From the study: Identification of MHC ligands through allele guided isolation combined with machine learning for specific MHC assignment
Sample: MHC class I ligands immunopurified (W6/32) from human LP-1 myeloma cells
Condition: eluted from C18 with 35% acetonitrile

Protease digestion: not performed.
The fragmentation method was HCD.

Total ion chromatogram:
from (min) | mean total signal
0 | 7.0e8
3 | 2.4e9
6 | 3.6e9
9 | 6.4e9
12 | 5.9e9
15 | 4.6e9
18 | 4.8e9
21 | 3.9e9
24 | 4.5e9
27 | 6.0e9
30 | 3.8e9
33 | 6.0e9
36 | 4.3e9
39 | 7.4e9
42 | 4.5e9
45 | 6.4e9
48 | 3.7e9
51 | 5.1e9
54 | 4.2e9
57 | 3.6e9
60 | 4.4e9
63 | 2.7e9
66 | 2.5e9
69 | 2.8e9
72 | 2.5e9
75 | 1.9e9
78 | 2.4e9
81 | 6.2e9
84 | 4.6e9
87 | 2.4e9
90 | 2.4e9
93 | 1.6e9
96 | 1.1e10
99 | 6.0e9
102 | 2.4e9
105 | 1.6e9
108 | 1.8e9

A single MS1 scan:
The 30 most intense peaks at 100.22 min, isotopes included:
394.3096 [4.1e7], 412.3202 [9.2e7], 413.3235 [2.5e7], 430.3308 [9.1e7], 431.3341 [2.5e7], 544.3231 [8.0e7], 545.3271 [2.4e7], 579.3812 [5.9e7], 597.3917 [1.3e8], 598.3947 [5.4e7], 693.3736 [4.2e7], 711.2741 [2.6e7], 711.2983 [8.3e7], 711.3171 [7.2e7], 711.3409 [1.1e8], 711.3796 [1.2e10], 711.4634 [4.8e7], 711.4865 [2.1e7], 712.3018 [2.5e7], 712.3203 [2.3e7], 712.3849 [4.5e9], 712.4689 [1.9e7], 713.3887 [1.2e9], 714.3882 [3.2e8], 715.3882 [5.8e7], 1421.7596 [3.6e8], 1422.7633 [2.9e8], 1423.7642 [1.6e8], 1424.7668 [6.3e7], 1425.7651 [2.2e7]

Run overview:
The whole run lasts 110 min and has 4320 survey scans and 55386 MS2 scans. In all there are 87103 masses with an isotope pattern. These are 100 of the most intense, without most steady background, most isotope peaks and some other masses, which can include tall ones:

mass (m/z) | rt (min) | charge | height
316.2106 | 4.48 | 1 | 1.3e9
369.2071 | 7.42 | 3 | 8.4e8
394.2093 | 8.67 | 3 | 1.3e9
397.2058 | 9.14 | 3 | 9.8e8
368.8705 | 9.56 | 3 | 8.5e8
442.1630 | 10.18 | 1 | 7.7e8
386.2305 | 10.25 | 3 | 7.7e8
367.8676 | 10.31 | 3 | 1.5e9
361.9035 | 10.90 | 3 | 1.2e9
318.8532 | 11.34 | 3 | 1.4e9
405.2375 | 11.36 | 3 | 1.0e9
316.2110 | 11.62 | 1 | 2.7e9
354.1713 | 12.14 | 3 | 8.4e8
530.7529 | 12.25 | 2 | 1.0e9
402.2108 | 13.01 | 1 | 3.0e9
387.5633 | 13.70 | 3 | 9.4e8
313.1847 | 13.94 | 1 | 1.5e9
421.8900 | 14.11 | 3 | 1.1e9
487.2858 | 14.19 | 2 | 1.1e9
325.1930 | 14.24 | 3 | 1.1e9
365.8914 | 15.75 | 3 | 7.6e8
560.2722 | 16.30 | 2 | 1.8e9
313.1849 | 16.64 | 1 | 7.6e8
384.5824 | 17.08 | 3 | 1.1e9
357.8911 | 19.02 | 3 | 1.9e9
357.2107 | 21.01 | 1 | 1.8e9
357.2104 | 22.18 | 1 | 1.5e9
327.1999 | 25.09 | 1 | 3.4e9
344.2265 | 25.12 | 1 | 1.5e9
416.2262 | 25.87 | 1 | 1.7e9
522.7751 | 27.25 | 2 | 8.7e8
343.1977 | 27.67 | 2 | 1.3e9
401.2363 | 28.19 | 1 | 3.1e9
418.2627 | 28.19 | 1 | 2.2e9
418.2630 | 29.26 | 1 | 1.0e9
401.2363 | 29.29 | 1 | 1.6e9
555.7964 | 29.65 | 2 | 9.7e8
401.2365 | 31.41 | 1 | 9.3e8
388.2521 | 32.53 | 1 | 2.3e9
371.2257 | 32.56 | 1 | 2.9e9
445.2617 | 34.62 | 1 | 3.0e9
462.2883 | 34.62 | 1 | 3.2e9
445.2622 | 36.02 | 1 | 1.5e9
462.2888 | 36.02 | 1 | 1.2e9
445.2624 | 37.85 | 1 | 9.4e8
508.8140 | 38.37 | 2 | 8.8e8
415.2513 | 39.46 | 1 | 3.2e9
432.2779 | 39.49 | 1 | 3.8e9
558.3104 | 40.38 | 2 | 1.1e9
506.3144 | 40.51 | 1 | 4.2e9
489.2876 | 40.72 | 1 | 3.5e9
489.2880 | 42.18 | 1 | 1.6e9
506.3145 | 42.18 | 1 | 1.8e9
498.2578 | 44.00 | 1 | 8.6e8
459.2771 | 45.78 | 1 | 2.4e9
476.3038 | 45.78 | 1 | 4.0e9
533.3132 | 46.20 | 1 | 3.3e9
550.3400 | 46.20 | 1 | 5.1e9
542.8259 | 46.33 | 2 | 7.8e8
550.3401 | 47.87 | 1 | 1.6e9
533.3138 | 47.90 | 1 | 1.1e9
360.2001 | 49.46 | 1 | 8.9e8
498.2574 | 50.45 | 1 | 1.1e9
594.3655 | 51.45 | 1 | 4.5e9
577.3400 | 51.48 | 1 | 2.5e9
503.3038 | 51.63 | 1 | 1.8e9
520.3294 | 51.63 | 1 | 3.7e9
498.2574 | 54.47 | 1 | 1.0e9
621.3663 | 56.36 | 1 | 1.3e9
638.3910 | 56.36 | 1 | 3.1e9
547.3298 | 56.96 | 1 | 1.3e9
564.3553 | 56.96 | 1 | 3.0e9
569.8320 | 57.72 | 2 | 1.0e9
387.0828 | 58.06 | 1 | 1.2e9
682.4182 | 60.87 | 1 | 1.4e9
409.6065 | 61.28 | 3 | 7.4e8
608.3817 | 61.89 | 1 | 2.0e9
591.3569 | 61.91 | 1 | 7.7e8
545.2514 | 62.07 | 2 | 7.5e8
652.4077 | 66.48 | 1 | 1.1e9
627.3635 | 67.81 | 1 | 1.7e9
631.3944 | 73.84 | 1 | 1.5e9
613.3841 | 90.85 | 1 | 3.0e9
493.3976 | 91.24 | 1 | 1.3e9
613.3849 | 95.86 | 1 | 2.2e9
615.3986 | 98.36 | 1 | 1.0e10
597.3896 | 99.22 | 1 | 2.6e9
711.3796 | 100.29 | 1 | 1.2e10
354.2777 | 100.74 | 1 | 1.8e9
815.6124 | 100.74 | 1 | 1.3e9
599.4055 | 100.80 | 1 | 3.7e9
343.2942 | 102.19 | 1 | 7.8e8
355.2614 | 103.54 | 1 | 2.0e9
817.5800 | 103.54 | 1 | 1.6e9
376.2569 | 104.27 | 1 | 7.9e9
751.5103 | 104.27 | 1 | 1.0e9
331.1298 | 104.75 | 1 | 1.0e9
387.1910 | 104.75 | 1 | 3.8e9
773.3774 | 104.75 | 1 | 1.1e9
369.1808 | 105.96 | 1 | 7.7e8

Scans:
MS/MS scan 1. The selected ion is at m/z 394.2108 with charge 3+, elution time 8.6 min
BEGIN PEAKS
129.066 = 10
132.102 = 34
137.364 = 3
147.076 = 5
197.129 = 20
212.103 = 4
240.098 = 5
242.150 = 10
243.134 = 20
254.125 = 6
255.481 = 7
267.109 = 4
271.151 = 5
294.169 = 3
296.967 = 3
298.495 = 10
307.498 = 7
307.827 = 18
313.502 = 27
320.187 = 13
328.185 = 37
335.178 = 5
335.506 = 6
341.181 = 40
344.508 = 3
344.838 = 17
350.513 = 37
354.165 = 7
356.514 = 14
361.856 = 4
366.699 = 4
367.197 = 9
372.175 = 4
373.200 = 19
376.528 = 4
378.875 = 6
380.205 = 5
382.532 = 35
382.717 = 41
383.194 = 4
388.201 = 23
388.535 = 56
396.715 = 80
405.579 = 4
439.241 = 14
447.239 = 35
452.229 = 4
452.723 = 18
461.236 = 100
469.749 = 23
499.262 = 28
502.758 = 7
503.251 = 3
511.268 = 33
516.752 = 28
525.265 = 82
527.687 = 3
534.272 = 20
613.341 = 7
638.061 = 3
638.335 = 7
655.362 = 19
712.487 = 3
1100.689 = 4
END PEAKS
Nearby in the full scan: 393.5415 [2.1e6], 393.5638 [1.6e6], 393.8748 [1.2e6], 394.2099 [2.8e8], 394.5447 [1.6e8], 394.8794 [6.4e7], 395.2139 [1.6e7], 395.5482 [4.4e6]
Peak assignments: 132.102 [y1 +I]; 271.151 [b2 +NR]; 499.262 [b4 +LD]; 655.362 [b5 +R]; 328.185 [b5^2]; 396.715 [b6^2 +H]; 461.236 [b7^2 +E]; 525.265 [b8^2 +Q]; 242.150 [y2-18]; 243.134 [y2-17]; 372.175 [y3-17]; 254.125 [b2-17]; 638.335 [b5-17]; 452.229 [b7-18^2]; 452.723 [b7-17^2]; 516.752 [b8-17^2]; 388.535 [prec-17^3]; 267.109 [internal HE]; 294.169 [internal RH]
Interpretation: NRLDRHEQI
Chance of being right: 0.99

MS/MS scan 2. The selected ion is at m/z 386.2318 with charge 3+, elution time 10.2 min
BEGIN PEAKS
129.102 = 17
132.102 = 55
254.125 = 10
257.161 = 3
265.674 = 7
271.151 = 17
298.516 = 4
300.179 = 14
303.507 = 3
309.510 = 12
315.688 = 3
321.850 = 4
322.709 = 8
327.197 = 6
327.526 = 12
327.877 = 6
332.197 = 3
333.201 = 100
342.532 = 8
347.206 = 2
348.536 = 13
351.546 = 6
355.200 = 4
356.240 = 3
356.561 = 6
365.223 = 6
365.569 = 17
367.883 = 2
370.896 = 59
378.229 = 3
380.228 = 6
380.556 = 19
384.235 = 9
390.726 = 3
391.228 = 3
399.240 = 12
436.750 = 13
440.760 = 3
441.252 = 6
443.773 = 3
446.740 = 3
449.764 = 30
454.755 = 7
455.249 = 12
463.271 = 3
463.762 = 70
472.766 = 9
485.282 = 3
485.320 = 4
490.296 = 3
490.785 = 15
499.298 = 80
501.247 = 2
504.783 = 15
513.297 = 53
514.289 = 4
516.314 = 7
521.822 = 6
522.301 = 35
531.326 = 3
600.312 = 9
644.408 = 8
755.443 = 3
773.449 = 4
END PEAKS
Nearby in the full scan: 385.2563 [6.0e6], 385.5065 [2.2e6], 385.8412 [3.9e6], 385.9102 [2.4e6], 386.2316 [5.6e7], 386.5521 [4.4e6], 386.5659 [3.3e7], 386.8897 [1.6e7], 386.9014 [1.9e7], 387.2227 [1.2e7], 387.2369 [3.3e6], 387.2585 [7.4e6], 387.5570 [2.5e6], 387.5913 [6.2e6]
Peak assignments: 132.102 [y1 +L]; 516.314 [y4 +REV]; 644.408 [y5 +K]; 322.709 [y5^2]; 773.449 [y6 +E]; 443.773 [y7^2 +I]; 521.822 [y8^2 +R]; 271.151 [b2 +NR]; 384.235 [b3 +I]; 399.240 [b6^2 +EKR]; 463.762 [b7^2 +E]; 513.297 [b8^2 +V]; 755.443 [y6-18]; 254.125 [b2-17]; 390.726 [b6-17^2]; 454.755 [b7-18^2]; 455.249 [b7-17^2]; 504.783 [b8-17^2]; 356.240 [a3]; 380.228 [prec-18^3]; 380.556 [prec-17^3]
Interpretation: NRIEKREVL
Chance of being right: 0.99

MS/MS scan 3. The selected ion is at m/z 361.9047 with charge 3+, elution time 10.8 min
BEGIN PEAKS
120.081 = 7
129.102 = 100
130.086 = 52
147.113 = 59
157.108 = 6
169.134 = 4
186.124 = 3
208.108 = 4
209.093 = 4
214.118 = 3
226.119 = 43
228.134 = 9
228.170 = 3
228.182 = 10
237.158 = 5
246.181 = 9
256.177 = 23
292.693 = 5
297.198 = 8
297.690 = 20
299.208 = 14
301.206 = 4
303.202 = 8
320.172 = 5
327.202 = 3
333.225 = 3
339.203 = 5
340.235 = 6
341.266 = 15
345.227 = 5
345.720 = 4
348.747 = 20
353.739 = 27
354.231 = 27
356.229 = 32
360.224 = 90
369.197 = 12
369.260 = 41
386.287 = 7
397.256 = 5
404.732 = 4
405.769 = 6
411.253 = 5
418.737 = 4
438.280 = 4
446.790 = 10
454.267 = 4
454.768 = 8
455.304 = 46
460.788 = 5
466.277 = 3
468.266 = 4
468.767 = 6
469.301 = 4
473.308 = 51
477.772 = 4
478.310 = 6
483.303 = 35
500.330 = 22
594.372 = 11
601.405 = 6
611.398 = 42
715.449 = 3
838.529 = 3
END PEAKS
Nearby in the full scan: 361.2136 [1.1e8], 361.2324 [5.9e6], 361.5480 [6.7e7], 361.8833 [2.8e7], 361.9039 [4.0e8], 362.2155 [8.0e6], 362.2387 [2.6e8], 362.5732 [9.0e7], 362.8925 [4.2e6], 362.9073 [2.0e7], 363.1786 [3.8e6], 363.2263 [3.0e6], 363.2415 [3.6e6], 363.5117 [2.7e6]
Peak assignments: 147.113 [y1 +K]; 246.181 [y2 +V]; 303.202 [y3 +G]; 360.224 [y4 +G]; 473.308 [y5 +L]; 237.158 [y5^2]; 601.405 [y6 +K]; 301.206 [y6^2]; 715.449 [y7 +N]; 256.177 [b2 +RV]; 369.260 [b3 +L]; 483.303 [b4 +N]; 611.398 [b5 +K]; 838.529 [b8 +LGG]; 469.301 [b9^2 +V]; 129.102 [y1-18]; 130.086 [y1-17]; 228.170 [y2-18]; 292.693 [y6-17^2]; 120.081 [b2-17^2]; 466.277 [b4-17]; 594.372 [b5-17]; 297.198 [b5-18^2]; 297.690 [b5-17^2]; 353.739 [b6-18^2]; 354.231 [b6-17^2]; 411.253 [b8-17^2]; 460.788 [b9-17^2]; 228.182 [a2]; 341.266 [a3]; 356.229 [prec-17^3]; 214.118 [internal GGV]; 228.134 [internal LN]; 299.208 [internal KLG]; 327.202 [internal VLN]
Interpretation: RVLNKLGGVK
Chance of being right: 0.99

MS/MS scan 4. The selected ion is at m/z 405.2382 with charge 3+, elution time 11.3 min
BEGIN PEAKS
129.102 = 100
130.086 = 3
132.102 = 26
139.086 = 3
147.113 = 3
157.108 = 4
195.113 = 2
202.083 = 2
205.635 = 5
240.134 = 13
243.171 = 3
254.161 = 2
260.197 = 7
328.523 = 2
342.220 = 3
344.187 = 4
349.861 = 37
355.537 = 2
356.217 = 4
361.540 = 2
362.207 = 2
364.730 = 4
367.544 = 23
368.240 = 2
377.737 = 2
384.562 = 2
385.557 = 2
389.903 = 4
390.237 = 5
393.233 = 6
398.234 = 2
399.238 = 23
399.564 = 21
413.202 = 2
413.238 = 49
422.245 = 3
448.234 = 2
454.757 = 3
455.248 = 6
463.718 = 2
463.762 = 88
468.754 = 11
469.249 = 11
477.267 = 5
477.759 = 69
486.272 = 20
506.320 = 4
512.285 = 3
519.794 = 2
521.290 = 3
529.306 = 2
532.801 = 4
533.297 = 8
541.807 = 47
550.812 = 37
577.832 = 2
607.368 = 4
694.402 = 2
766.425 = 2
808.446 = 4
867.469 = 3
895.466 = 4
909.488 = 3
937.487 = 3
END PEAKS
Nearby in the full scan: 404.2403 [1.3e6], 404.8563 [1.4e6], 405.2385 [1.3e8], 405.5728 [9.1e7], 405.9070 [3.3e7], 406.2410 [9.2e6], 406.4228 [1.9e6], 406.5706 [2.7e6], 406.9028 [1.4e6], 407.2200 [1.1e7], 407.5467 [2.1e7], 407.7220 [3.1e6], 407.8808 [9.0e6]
Peak assignments: 132.102 [y1 +L]; 260.197 [y2 +K]; 529.306 [y9^2]; 254.161 [b2 +RP]; 205.635 [b3^2 +R]; 356.217 [b6^2 +LTS]; 413.238 [b7^2 +N]; 477.759 [b8^2 +E]; 541.807 [b9^2 +K]; 243.171 [y2-17]; 393.233 [b3-17]; 506.320 [b4-17]; 607.368 [b5-17]; 694.402 [b6-17]; 808.446 [b7-17]; 937.487 [b8-17]; 468.754 [b8-18^2]; 469.249 [b8-17^2]; 532.801 [b9-18^2]; 533.297 [b9-17^2]; 399.238 [prec-18^3]; 399.564 [prec-17^3]; 202.083 [internal SN]
Interpretation: RPRLTSNEKL
Chance of being right: 0.99

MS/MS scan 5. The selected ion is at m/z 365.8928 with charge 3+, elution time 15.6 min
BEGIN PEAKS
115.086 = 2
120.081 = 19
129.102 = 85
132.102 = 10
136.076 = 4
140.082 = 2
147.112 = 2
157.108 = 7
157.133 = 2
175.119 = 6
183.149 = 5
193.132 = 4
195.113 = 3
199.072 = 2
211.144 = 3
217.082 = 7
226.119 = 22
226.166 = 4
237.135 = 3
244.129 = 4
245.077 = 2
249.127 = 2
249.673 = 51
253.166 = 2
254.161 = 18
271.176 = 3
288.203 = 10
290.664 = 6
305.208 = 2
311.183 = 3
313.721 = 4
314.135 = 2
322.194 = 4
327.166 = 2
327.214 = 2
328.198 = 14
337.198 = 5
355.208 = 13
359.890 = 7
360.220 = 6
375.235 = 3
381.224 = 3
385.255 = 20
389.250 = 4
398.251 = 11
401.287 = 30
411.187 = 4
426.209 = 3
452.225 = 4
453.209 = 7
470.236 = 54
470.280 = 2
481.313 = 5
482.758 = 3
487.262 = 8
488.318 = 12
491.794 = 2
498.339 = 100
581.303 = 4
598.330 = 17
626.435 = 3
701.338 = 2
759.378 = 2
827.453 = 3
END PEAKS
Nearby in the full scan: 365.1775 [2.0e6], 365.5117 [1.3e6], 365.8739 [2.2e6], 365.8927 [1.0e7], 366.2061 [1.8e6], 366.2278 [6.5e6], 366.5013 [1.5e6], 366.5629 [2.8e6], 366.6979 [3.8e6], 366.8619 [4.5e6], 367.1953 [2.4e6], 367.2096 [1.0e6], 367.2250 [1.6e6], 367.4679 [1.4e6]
Peak assignments: 132.102 [y1 +L]; 288.203 [y2 +R]; 401.287 [y3 +L]; 498.339 [y4 +P]; 249.673 [y4^2]; 626.435 [y5 +K]; 313.721 [y5^2]; 470.280 [y8^2 +PTD]; 254.161 [b2 +RP]; 355.208 [b3 +T]; 470.236 [b4 +D]; 598.330 [b5 +K]; 271.176 [y2-17]; 481.313 [y4-17]; 305.208 [y5-17^2]; 237.135 [b2-17]; 337.198 [b3-18]; 452.225 [b4-18]; 453.209 [b4-17]; 581.303 [b5-17]; 290.664 [b5-18^2]; 226.166 [a2]; 327.214 [a3]; 359.890 [prec-18^3]; 360.220 [prec-17^3]; 183.149 [internal PL-28]; 199.072 [internal TD-18]; 211.144 [internal PL]; 217.082 [internal TD]; 244.129 [internal DK]; 314.135 [internal PTD]
Interpretation: RPTDKPLRL
Chance of being right: 0.99

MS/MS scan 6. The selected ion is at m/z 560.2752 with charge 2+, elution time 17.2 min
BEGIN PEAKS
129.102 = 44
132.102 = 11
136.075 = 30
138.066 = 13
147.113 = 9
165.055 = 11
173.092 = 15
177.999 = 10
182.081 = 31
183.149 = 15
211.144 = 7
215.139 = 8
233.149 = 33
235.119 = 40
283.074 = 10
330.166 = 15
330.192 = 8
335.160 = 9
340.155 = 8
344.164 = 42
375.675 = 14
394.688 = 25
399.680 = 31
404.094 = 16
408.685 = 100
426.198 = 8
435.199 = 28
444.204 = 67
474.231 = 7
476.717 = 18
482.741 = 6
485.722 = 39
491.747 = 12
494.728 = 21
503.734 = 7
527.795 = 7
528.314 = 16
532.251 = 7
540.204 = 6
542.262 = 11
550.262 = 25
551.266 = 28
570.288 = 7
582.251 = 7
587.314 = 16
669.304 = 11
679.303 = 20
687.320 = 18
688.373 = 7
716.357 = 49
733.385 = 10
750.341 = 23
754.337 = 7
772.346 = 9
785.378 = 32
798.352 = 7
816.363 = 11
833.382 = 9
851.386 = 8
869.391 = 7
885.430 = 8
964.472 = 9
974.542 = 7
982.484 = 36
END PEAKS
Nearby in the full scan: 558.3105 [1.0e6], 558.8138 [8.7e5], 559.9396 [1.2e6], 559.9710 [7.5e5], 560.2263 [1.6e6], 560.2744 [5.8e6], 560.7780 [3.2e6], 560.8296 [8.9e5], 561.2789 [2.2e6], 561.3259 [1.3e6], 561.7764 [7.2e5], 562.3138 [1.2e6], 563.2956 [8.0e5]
Peak assignments: 132.102 [y1 +L]; 233.149 [y2 +T]; 570.288 [y5 +HEA]; 772.346 [y7 +SD]; 885.430 [y8 +I]; 982.484 [y9 +P]; 491.747 [y9^2]; 235.119 [b2 +HP]; 550.262 [b5 +ISD]; 687.320 [b6 +H]; 344.164 [b6^2]; 816.363 [b7 +E]; 408.685 [b7^2]; 444.204 [b8^2 +A]; 494.728 [b9^2 +T]; 215.139 [y2-18]; 754.337 [y7-18]; 964.472 [y9-18]; 482.741 [y9-18^2]; 330.192 [b3-18]; 532.251 [b5-18]; 669.304 [b6-18]; 335.160 [b6-18^2]; 798.352 [b7-18]; 399.680 [b7-18^2]; 869.391 [b8-18]; 435.199 [b8-18^2]; 485.722 [b9-18^2]; 551.266 [prec-18^2]; 173.092 [internal AT]; 183.149 [internal PI-28]; 211.144 [internal PI]; 679.303 [internal PISDHE]
Interpretation: HPISDHEATL
Chance of being right: 0.50
Also possible: HPLSDHEATL (confidence 0.50)

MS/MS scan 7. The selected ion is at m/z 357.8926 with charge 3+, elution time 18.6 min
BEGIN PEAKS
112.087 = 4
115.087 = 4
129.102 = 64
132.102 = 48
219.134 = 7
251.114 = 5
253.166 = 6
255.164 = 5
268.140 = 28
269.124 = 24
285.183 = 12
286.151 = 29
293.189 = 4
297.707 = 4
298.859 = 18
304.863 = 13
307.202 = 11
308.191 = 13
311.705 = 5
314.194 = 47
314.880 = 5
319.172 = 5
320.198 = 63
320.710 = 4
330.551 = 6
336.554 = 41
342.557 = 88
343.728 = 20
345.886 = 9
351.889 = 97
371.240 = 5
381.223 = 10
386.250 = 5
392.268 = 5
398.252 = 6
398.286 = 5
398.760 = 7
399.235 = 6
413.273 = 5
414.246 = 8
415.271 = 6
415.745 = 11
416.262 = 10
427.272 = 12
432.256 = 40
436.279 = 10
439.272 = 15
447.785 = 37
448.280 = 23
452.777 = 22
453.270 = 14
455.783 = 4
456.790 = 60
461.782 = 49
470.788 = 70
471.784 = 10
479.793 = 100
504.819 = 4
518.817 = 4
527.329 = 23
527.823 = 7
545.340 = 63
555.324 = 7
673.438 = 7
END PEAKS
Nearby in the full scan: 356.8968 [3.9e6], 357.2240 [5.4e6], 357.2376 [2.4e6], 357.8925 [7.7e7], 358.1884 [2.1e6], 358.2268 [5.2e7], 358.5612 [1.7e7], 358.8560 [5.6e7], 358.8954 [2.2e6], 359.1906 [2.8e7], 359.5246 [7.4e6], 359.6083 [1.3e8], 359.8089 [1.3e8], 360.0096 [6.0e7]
Peak assignments: 132.102 [y1 +L]; 219.134 [y2 +S]; 432.256 [y4 +RG]; 545.340 [y5 +I]; 673.438 [y6 +K]; 314.880 [y8^3 +RL]; 286.151 [b2 +ER]; 399.235 [b3 +L]; 527.329 [b4 +K]; 320.710 [b5^2 +I]; 398.760 [b6^2 +R]; 427.272 [b7^2 +G]; 470.788 [b8^2 +S]; 414.246 [y4-18]; 268.140 [b2-18]; 269.124 [b2-17]; 381.223 [b3-18]; 255.164 [b4-18^2]; 311.705 [b5-18^2]; 461.782 [b8-18^2]; 371.240 [a3]; 351.889 [prec-18^3]; 398.286 [internal RLK]; 112.087 [imm R-17]
Interpretation: ERLKIRGSL
Chance of being right: 0.99

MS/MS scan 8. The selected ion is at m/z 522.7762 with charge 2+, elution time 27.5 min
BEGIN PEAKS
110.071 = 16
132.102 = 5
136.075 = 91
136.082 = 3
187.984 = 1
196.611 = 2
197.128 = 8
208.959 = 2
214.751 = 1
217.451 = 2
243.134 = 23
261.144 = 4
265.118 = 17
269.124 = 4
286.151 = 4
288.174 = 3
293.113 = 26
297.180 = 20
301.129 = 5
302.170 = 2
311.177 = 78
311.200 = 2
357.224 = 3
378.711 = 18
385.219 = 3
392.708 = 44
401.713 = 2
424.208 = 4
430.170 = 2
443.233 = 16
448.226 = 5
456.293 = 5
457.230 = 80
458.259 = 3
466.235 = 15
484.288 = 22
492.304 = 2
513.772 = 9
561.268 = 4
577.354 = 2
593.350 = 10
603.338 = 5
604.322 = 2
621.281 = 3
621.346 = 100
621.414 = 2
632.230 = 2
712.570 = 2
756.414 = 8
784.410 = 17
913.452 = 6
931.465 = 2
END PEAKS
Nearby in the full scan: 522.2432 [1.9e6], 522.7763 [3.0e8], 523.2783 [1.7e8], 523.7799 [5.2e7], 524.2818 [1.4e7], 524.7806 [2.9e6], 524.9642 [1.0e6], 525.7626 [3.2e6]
Peak assignments: 132.102 [y1 +I]; 261.144 [y2 +E]; 424.208 [y3 +Y]; 561.268 [y4 +H]; 458.259 [y7^2 +RVV]; 286.151 [b2 +ER]; 385.219 [b3 +V]; 484.288 [b4 +V]; 621.346 [b5 +H]; 311.177 [b5^2]; 784.410 [b6 +Y]; 392.708 [b6^2]; 913.452 [b7 +E]; 457.230 [b7^2]; 243.134 [y2-18]; 269.124 [b2-17]; 603.338 [b5-18]; 604.322 [b5-17]; 302.170 [b5-18^2]; 448.226 [b7-18^2]; 357.224 [a3]; 456.293 [a4]; 593.350 [a5]; 756.414 [a6]; 513.772 [prec-18^2]; 265.118 [internal YE-28]; 293.113 [internal YE]; 301.129 [internal HY]; 430.170 [internal HYE]; 492.304 [internal RVVH]; 110.071 [imm H]; 136.075 [imm Y]
Interpretation: ERVVHYEI
Chance of being right: 0.99

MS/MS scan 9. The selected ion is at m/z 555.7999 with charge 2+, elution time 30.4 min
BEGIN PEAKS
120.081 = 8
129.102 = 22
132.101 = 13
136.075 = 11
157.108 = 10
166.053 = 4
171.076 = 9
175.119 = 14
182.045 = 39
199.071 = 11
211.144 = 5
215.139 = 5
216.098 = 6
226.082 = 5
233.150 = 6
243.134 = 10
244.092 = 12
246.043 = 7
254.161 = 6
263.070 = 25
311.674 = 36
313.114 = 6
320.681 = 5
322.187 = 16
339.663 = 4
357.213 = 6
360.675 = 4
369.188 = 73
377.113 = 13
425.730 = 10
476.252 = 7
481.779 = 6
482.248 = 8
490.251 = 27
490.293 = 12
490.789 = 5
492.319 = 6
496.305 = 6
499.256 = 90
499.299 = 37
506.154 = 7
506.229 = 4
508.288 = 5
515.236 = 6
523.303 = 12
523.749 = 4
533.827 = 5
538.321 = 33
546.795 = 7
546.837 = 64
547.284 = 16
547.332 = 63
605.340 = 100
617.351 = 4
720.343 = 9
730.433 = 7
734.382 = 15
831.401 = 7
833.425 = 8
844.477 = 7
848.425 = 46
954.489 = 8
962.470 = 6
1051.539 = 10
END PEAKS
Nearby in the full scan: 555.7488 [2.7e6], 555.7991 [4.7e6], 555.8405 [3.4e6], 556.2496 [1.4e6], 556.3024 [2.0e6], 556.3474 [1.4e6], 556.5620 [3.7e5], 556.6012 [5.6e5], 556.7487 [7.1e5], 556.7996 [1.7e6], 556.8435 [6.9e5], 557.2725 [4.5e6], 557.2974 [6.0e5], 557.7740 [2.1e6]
Peak assignments: 132.101 [y1 +I]; 954.489 [y8]; 254.161 [b2 +RP]; 311.674 [b5^2 +RPD]; 369.188 [b6^2 +D]; 425.730 [b7^2 +L]; 490.251 [b8^2 +E]; 243.134 [y2-18]; 490.293 [b4-17]; 720.343 [b6-17]; 360.675 [b6-17^2]; 833.425 [b7-17]; 962.470 [b8-17]; 546.795 [prec-18^2]; 547.284 [prec-17^2]
Interpretation: RPRPDDLEI
Chance of being right: 0.99
Probable second peptide in the scan: DM[+15.9949]NEPSVFR, charge 2, m/z 555.75; its peaks: 175.119 [y1]; 263.070 [b2]; 322.187 [y2]; 377.113 [b3]; 506.154 [b4]; 508.288 [y4]; 605.340 [y5]; 734.382 [y6]; 848.425 [y7]

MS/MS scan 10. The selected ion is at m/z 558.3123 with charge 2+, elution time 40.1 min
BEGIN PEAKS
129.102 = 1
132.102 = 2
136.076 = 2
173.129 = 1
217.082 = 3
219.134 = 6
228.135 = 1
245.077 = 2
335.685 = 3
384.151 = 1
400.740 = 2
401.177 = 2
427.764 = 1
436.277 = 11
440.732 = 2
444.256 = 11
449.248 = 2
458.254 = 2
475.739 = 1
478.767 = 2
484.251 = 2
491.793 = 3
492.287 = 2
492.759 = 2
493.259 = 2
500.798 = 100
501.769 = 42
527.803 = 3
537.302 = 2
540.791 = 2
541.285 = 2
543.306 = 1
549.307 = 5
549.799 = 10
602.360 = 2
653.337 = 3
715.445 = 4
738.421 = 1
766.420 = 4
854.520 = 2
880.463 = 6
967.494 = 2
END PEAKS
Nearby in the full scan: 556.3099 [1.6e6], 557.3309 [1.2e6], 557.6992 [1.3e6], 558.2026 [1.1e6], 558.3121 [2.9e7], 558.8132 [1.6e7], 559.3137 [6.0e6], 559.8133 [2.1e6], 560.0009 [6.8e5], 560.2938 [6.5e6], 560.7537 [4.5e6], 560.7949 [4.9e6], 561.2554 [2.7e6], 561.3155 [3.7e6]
Peak assignments: 132.102 [y1 +L]; 219.134 [y2 +S]; 602.360 [y5 +RIN]; 715.445 [y6 +L]; 436.277 [y7^2 +R]; 500.798 [y8^2 +E]; 245.077 [b2 +DE]; 401.177 [b3 +R]; 335.685 [b5^2 +LR]; 449.248 [b7^2 +IN]; 492.759 [b8^2 +S]; 854.520 [y7-17]; 427.764 [y7-17^2]; 491.793 [y8-18^2]; 492.287 [y8-17^2]; 384.151 [b3-17]; 653.337 [b5-17]; 766.420 [b6-17]; 880.463 [b7-17]; 440.732 [b7-17^2]; 967.494 [b8-17]; 484.251 [b8-17^2]; 217.082 [a2]; 549.307 [prec-18^2]; 549.799 [prec-17^2]; 228.135 [internal IN]; 493.259 [b8^2 13C]
Interpretation: DERLRINSL
Chance of being right: 0.99

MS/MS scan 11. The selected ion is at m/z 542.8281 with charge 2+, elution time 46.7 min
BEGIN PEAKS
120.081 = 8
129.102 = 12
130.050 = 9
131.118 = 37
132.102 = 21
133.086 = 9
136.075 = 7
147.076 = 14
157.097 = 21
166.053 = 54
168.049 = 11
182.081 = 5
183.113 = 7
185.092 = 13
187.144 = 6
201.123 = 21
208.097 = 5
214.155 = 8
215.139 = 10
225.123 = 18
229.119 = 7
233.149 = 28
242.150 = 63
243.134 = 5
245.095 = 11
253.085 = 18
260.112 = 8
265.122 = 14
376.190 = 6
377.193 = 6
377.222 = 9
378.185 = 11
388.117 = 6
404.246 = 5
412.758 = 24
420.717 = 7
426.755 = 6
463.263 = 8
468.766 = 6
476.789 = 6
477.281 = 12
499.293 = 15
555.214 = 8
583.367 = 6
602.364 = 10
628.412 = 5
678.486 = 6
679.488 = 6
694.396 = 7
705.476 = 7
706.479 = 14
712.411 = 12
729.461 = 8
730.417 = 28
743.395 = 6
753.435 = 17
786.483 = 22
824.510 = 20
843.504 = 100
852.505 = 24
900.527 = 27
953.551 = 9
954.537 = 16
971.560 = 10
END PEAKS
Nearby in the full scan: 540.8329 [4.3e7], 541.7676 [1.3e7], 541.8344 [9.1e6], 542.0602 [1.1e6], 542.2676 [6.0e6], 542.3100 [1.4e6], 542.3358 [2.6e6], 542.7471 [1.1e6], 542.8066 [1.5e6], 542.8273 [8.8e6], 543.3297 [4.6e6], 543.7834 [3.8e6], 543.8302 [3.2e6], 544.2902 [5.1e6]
Peak assignments: 132.102 [y1 +L]; 233.149 [y2 +T]; 602.364 [y5 +RNV]; 730.417 [y6 +Q]; 843.504 [y7 +I]; 971.560 [y8 +Q]; 242.150 [b2 +LQ]; 753.435 [b6]; 377.222 [b6^2]; 852.505 [b7 +V]; 426.755 [b7^2]; 953.551 [b8 +T]; 477.281 [b8^2]; 215.139 [y2-18]; 712.411 [y6-18]; 954.537 [y8-17]; 225.123 [b2-17]; 468.766 [b8-17^2]; 214.155 [a2]; 824.510 [a7]; 183.113 [internal VT-18]; 201.123 [internal VT]
Interpretation: LQIQRNVTL
Chance of being right: 0.99

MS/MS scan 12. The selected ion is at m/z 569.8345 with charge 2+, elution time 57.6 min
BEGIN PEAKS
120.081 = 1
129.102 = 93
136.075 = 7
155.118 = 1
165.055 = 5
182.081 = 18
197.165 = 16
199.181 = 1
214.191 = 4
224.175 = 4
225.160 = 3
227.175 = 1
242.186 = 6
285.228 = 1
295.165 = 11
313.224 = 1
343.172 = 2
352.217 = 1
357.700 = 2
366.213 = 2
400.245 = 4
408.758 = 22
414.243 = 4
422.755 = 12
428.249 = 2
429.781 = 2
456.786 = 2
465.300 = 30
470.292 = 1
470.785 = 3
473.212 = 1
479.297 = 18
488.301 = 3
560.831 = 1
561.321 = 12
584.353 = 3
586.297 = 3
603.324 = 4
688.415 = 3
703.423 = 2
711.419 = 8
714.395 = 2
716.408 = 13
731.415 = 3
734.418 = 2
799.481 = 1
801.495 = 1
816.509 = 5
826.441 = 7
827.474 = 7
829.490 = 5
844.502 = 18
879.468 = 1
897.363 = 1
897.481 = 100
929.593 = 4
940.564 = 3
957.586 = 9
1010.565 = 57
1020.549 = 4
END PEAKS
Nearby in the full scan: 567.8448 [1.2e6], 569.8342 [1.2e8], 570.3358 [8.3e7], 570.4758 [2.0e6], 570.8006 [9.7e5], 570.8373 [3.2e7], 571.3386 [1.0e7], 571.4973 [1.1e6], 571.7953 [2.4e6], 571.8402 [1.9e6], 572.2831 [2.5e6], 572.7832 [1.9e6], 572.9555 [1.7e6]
Peak assignments: 182.081 [y1 +Y]; 295.165 [y2 +L]; 711.419 [y5 +RFL]; 826.441 [y6 +D]; 897.481 [y7 +A]; 1010.565 [y8 +I]; 242.186 [b2 +KI]; 313.224 [b3 +A]; 428.249 [b4 +D]; 584.353 [b5 +R]; 731.415 [b6 +F]; 366.213 [b6^2]; 844.502 [b7 +L]; 422.755 [b7^2]; 957.586 [b8 +L]; 479.297 [b8^2]; 879.468 [y7-18]; 224.175 [b2-18]; 225.160 [b2-17]; 714.395 [b6-17]; 357.700 [b6-17^2]; 827.474 [b7-17]; 414.243 [b7-17^2]; 940.564 [b8-17]; 470.292 [b8-18^2]; 470.785 [b8-17^2]; 214.191 [a2]; 285.228 [a3]; 703.423 [a6]; 816.509 [a7]; 929.593 [a8]; 560.831 [prec-18^2]; 561.321 [prec-17^2]; 199.181 [internal LL-28]; 227.175 [internal LL]; 343.172 [internal ADR]; 120.081 [imm F]; 136.075 [imm Y]
Interpretation: KIADRFLLY
Chance of being right: 0.99

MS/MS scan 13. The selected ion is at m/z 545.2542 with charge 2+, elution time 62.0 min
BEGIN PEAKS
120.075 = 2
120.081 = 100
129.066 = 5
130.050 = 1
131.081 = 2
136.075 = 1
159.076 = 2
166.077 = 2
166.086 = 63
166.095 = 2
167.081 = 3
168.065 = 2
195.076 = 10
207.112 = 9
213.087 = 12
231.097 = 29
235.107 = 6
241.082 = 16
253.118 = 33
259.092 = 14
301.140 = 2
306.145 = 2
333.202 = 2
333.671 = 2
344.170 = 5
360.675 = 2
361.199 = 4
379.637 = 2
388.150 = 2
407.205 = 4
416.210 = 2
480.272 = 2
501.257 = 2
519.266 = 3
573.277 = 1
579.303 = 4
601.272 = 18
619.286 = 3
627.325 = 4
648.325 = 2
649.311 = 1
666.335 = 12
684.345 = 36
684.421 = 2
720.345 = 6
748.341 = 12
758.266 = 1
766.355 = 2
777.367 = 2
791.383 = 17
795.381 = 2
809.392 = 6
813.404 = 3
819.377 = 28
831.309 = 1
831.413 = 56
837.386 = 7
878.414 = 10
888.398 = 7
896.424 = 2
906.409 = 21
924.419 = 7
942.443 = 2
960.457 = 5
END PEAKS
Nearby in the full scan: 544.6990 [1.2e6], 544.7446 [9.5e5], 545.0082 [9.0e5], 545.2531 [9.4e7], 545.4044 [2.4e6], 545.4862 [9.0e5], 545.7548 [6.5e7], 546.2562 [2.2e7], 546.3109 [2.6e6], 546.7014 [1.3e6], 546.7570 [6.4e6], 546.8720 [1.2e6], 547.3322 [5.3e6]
Peak assignments: 166.086 [y1 +F]; 253.118 [y2 +S]; 627.325 [y5 +RFA]; 684.345 [y6 +G]; 831.413 [y7 +F]; 416.210 [y7^2]; 960.457 [y8 +E]; 259.092 [b2 +EE]; 619.286 [b5 +FGR]; 766.355 [b6 +F]; 837.386 [b7 +A]; 924.419 [b8 +S]; 235.107 [y2-18]; 306.145 [y3-18]; 666.335 [y6-18]; 333.671 [y6-18^2]; 813.404 [y7-18]; 407.205 [y7-18^2]; 942.443 [y8-18]; 241.082 [b2-18]; 388.150 [b3-18]; 601.272 [b5-18]; 301.140 [b5-18^2]; 748.341 [b6-18]; 819.377 [b7-18]; 906.409 [b8-18]; 231.097 [a2]; 809.392 [a7]; 896.424 [a8]; 131.081 [internal AS-28]; 159.076 [internal AS]; 361.199 [internal FGR]; 120.081 [imm F]
Interpretation: EEFGRFASF
Chance of being right: 0.99

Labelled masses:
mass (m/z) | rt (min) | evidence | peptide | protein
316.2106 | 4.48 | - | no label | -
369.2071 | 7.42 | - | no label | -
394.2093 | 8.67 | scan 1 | NRLDRHEQI | ZBTB38
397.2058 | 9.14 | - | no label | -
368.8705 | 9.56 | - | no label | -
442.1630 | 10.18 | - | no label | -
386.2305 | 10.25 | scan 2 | NRIEKREVL | RTF1
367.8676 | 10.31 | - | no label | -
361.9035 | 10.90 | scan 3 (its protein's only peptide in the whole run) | RVLNKLGGVK | ATOX1 (rests on one peptide)
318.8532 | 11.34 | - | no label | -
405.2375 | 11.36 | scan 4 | RPRLTSNEKL | TRAPPC4
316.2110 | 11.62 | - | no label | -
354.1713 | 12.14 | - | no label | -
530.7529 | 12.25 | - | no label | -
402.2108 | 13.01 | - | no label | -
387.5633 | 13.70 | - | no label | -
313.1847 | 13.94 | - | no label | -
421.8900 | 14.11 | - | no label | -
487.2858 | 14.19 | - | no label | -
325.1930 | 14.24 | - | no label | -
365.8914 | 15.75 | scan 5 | RPTDKPLRL | EEF1A1 (or a close relative)
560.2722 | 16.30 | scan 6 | HPISDHEATL (I or L uncertain) | HLA-B (or a close relative)
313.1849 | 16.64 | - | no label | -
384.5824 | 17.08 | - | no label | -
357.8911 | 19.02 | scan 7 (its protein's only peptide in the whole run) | ERLKIRGSL | RPS25 (rests on one peptide)
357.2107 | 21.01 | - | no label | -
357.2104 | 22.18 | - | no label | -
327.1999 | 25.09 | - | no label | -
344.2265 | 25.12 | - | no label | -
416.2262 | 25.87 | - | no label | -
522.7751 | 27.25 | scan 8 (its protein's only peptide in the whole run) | ERVVHYEI | NDUFB8 (rests on one peptide)
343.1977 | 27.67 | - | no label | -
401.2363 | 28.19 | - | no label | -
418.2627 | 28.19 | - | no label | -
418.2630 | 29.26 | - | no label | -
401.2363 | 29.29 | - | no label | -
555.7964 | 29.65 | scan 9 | RPRPDDLEI | GJA1
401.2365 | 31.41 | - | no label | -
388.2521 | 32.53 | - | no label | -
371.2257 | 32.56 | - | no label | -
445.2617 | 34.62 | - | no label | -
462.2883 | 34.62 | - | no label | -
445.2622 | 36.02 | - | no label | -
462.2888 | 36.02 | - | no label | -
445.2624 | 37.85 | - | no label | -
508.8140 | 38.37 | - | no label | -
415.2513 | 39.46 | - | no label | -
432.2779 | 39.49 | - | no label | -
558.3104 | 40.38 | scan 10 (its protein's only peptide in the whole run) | DERLRINSL | MRPS14 (rests on one peptide)
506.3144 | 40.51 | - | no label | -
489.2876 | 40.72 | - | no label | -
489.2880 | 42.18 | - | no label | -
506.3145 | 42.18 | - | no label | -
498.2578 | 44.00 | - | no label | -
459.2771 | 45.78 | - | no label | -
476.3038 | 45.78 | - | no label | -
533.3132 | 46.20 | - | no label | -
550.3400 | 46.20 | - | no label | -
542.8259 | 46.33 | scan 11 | LQIQRNVTL | INSIG1 (or a close relative)
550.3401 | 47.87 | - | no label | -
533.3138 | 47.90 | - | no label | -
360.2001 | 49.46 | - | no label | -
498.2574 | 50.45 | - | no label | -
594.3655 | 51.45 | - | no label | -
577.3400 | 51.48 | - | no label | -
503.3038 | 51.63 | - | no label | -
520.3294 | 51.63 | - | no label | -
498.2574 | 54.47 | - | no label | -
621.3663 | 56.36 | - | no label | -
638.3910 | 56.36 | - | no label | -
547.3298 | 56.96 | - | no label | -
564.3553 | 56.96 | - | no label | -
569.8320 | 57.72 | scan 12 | KIADRFLLY | LMO4
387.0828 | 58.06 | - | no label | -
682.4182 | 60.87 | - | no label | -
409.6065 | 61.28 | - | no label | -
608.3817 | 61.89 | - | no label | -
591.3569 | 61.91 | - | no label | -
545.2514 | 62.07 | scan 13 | EEFGRFASF | HLA-DRA
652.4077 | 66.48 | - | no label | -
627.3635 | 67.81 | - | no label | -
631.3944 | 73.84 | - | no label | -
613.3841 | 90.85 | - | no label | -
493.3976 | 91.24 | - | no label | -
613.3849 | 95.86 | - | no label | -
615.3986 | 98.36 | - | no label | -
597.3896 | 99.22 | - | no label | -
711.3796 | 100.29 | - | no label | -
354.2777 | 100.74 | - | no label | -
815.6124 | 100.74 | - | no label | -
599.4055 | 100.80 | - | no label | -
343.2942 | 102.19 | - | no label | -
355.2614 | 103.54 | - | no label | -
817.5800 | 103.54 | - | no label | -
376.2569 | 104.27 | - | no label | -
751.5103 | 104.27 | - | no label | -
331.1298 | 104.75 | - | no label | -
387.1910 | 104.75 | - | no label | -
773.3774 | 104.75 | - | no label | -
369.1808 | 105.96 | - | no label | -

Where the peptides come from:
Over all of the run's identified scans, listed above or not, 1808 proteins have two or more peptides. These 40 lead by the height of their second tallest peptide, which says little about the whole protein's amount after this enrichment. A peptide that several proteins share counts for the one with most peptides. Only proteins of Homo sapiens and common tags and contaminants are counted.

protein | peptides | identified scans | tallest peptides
HLA class II histocompatibility antigen, DR alpha chain (HLA-DRA, P01903) | 44 | 54 | 7.5e8 5.2e8 2.2e8
Integrin beta-7 (ITGB7, P26010) | 11 | 14 | 7.4e8 4.2e8 1.1e8
HLA class I histocompatibility antigen, B alpha chain (HLA-B, P01889) | 23 | 36 | 1.8e9 4.0e8 8.8e7
Beta-2-microglobulin (B2M, P61769) | 34 | 73 | 4.9e8 3.6e8 3.2e8
Coatomer subunit gamma-1 (COPG1, Q9Y678) | 7 | 11 | 5.5e8 3.0e8 2.1e7
Fatty acid synthase (FASN, P49327) | 29 | 37 | 3.0e8 2.8e8 1.5e8
HLA class II histocompatibility antigen, DP beta 1 chain (HLA-DPB1, P04440) | 3 | 5 | 7.3e8 2.8e8 3.1e6
Cytokine receptor common subunit gamma (IL2RG, P31785) | 17 | 24 | 2.6e8 2.6e8 7.0e7
Trafficking protein particle complex subunit 4 (TRAPPC4, Q9Y296) | 4 | 5 | 1.0e9 2.6e8 6.3e7
Protein phosphatase inhibitor 2 (PPP1R2, P41236) | 6 | 11 | 3.8e8 2.4e8 6.1e7
Protein arginine N-methyltransferase 1 (PRMT1, Q99873) | 3 | 5 | 6.9e8 2.0e8 6.5e6
Guanine nucleotide-binding protein G(s) subunit alpha isoforms short (GNAS, P63092) | 6 | 10 | 3.7e8 1.9e8 1.6e8
ATP-dependent RNA helicase DDX50 (DDX50, Q9BQ39) | 6 | 9 | 2.6e8 1.9e8 6.4e6
Collagen alpha-1(VI) chain (COL6A1, P12109) | 10 | 13 | 2.2e8 1.8e8 1.1e8
Heterogeneous nuclear ribonucleoprotein M (HNRNPM, P52272) | 7 | 9 | 3.8e8 1.8e8 1.2e7
26S proteasome non-ATPase regulatory subunit 2 (PSMD2, Q13200) | 6 | 9 | 4.1e8 1.8e8 2.6e7
Nicotinamide phosphoribosyltransferase (NAMPT, P43490) | 6 | 8 | 1.9e8 1.8e8 7.5e6
DNA-dependent protein kinase catalytic subunit (PRKDC, P78527) | 21 | 25 | 1.8e8 1.7e8 1.4e8
Endoplasmin (HSP90B1, P14625) | 7 | 10 | 2.3e8 1.6e8 8.8e7
CD70 antigen (CD70, P32970) | 4 | 6 | 3.8e8 1.6e8 8.1e6
Cofilin-1 (CFL1, P23528) | 26 | 36 | 1.5e8 1.5e8 5.9e7
G1/S-specific cyclin-D3 (CCND3, P30281) | 5 | 8 | 2.2e8 1.5e8 1.7e7
T-complex protein 1 subunit theta (CCT8, P50990) | 4 | 8 | 1.5e8 1.5e8 5.5e7
Heat shock protein HSP 90-beta (HSP90AB1, P08238) | 16 | 22 | 1.4e8 1.4e8 8.7e7
Transcription elongation factor SPT6 (SUPT6H, Q7KZ85) | 6 | 8 | 1.4e8 1.4e8 1.3e7
NADH dehydrogenase [ubiquinone] 1 beta subcomplex subunit 5, mitochondrial (NDUFB5, O43674) | 5 | 6 | 3.3e8 1.4e8 3.9e6
Eukaryotic translation initiation factor 3 subunit H (EIF3H, O15372) | 2 | 6 | 5.5e8 1.4e8
ATP-dependent RNA helicase DDX19A (DDX19A, Q9NUU7) (or a close relative) | 3 | 5 | 1.5e8 1.4e8 0
Cell cycle progression protein 1 (CCPG1, Q9ULG6) | 5 | 8 | 2.8e8 1.3e8 9.8e6
Large ribosomal subunit protein uL2 (RPL8, P62917) | 5 | 5 | 4.1e8 1.3e8 2.1e7
Myc proto-oncogene protein (MYC, P01106) | 4 | 10 | 3.7e8 1.2e8 4.4e7
Splicing factor 3B subunit 3 (SF3B3, Q15393) | 7 | 9 | 1.6e8 1.2e8 2.4e7
Septin-7 (SEPTIN7, Q16181) | 7 | 8 | 1.2e8 1.2e8 4.6e7
Heterogeneous nuclear ribonucleoprotein A0 (HNRNPA0, Q13151) | 3 | 5 | 1.5e8 1.2e8 6.6e6
Fermitin family homolog 3 (FERMT3, Q86UX7) | 2 | 5 | 2.0e8 1.2e8
Tensin-3 (TNS3, Q68CZ2) | 10 | 14 | 4.6e8 1.0e8 2.4e7
Casein kinase II subunit beta (CSNK2B, P67870) | 6 | 11 | 7.2e8 1.0e8 3.9e7
Cytoplasmic FMR1-interacting protein 1 (CYFIP1, Q7L576) | 7 | 8 | 4.7e8 1.0e8 5.0e6
SUN domain-containing protein 2 (SUN2, Q9UH99) | 4 | 4 | 2.5e8 1.0e8 1.1e7
Signal transducer and activator of transcription 1-alpha/beta (STAT1, P42224) | 6 | 10 | 4.6e8 9.8e7 3.5e7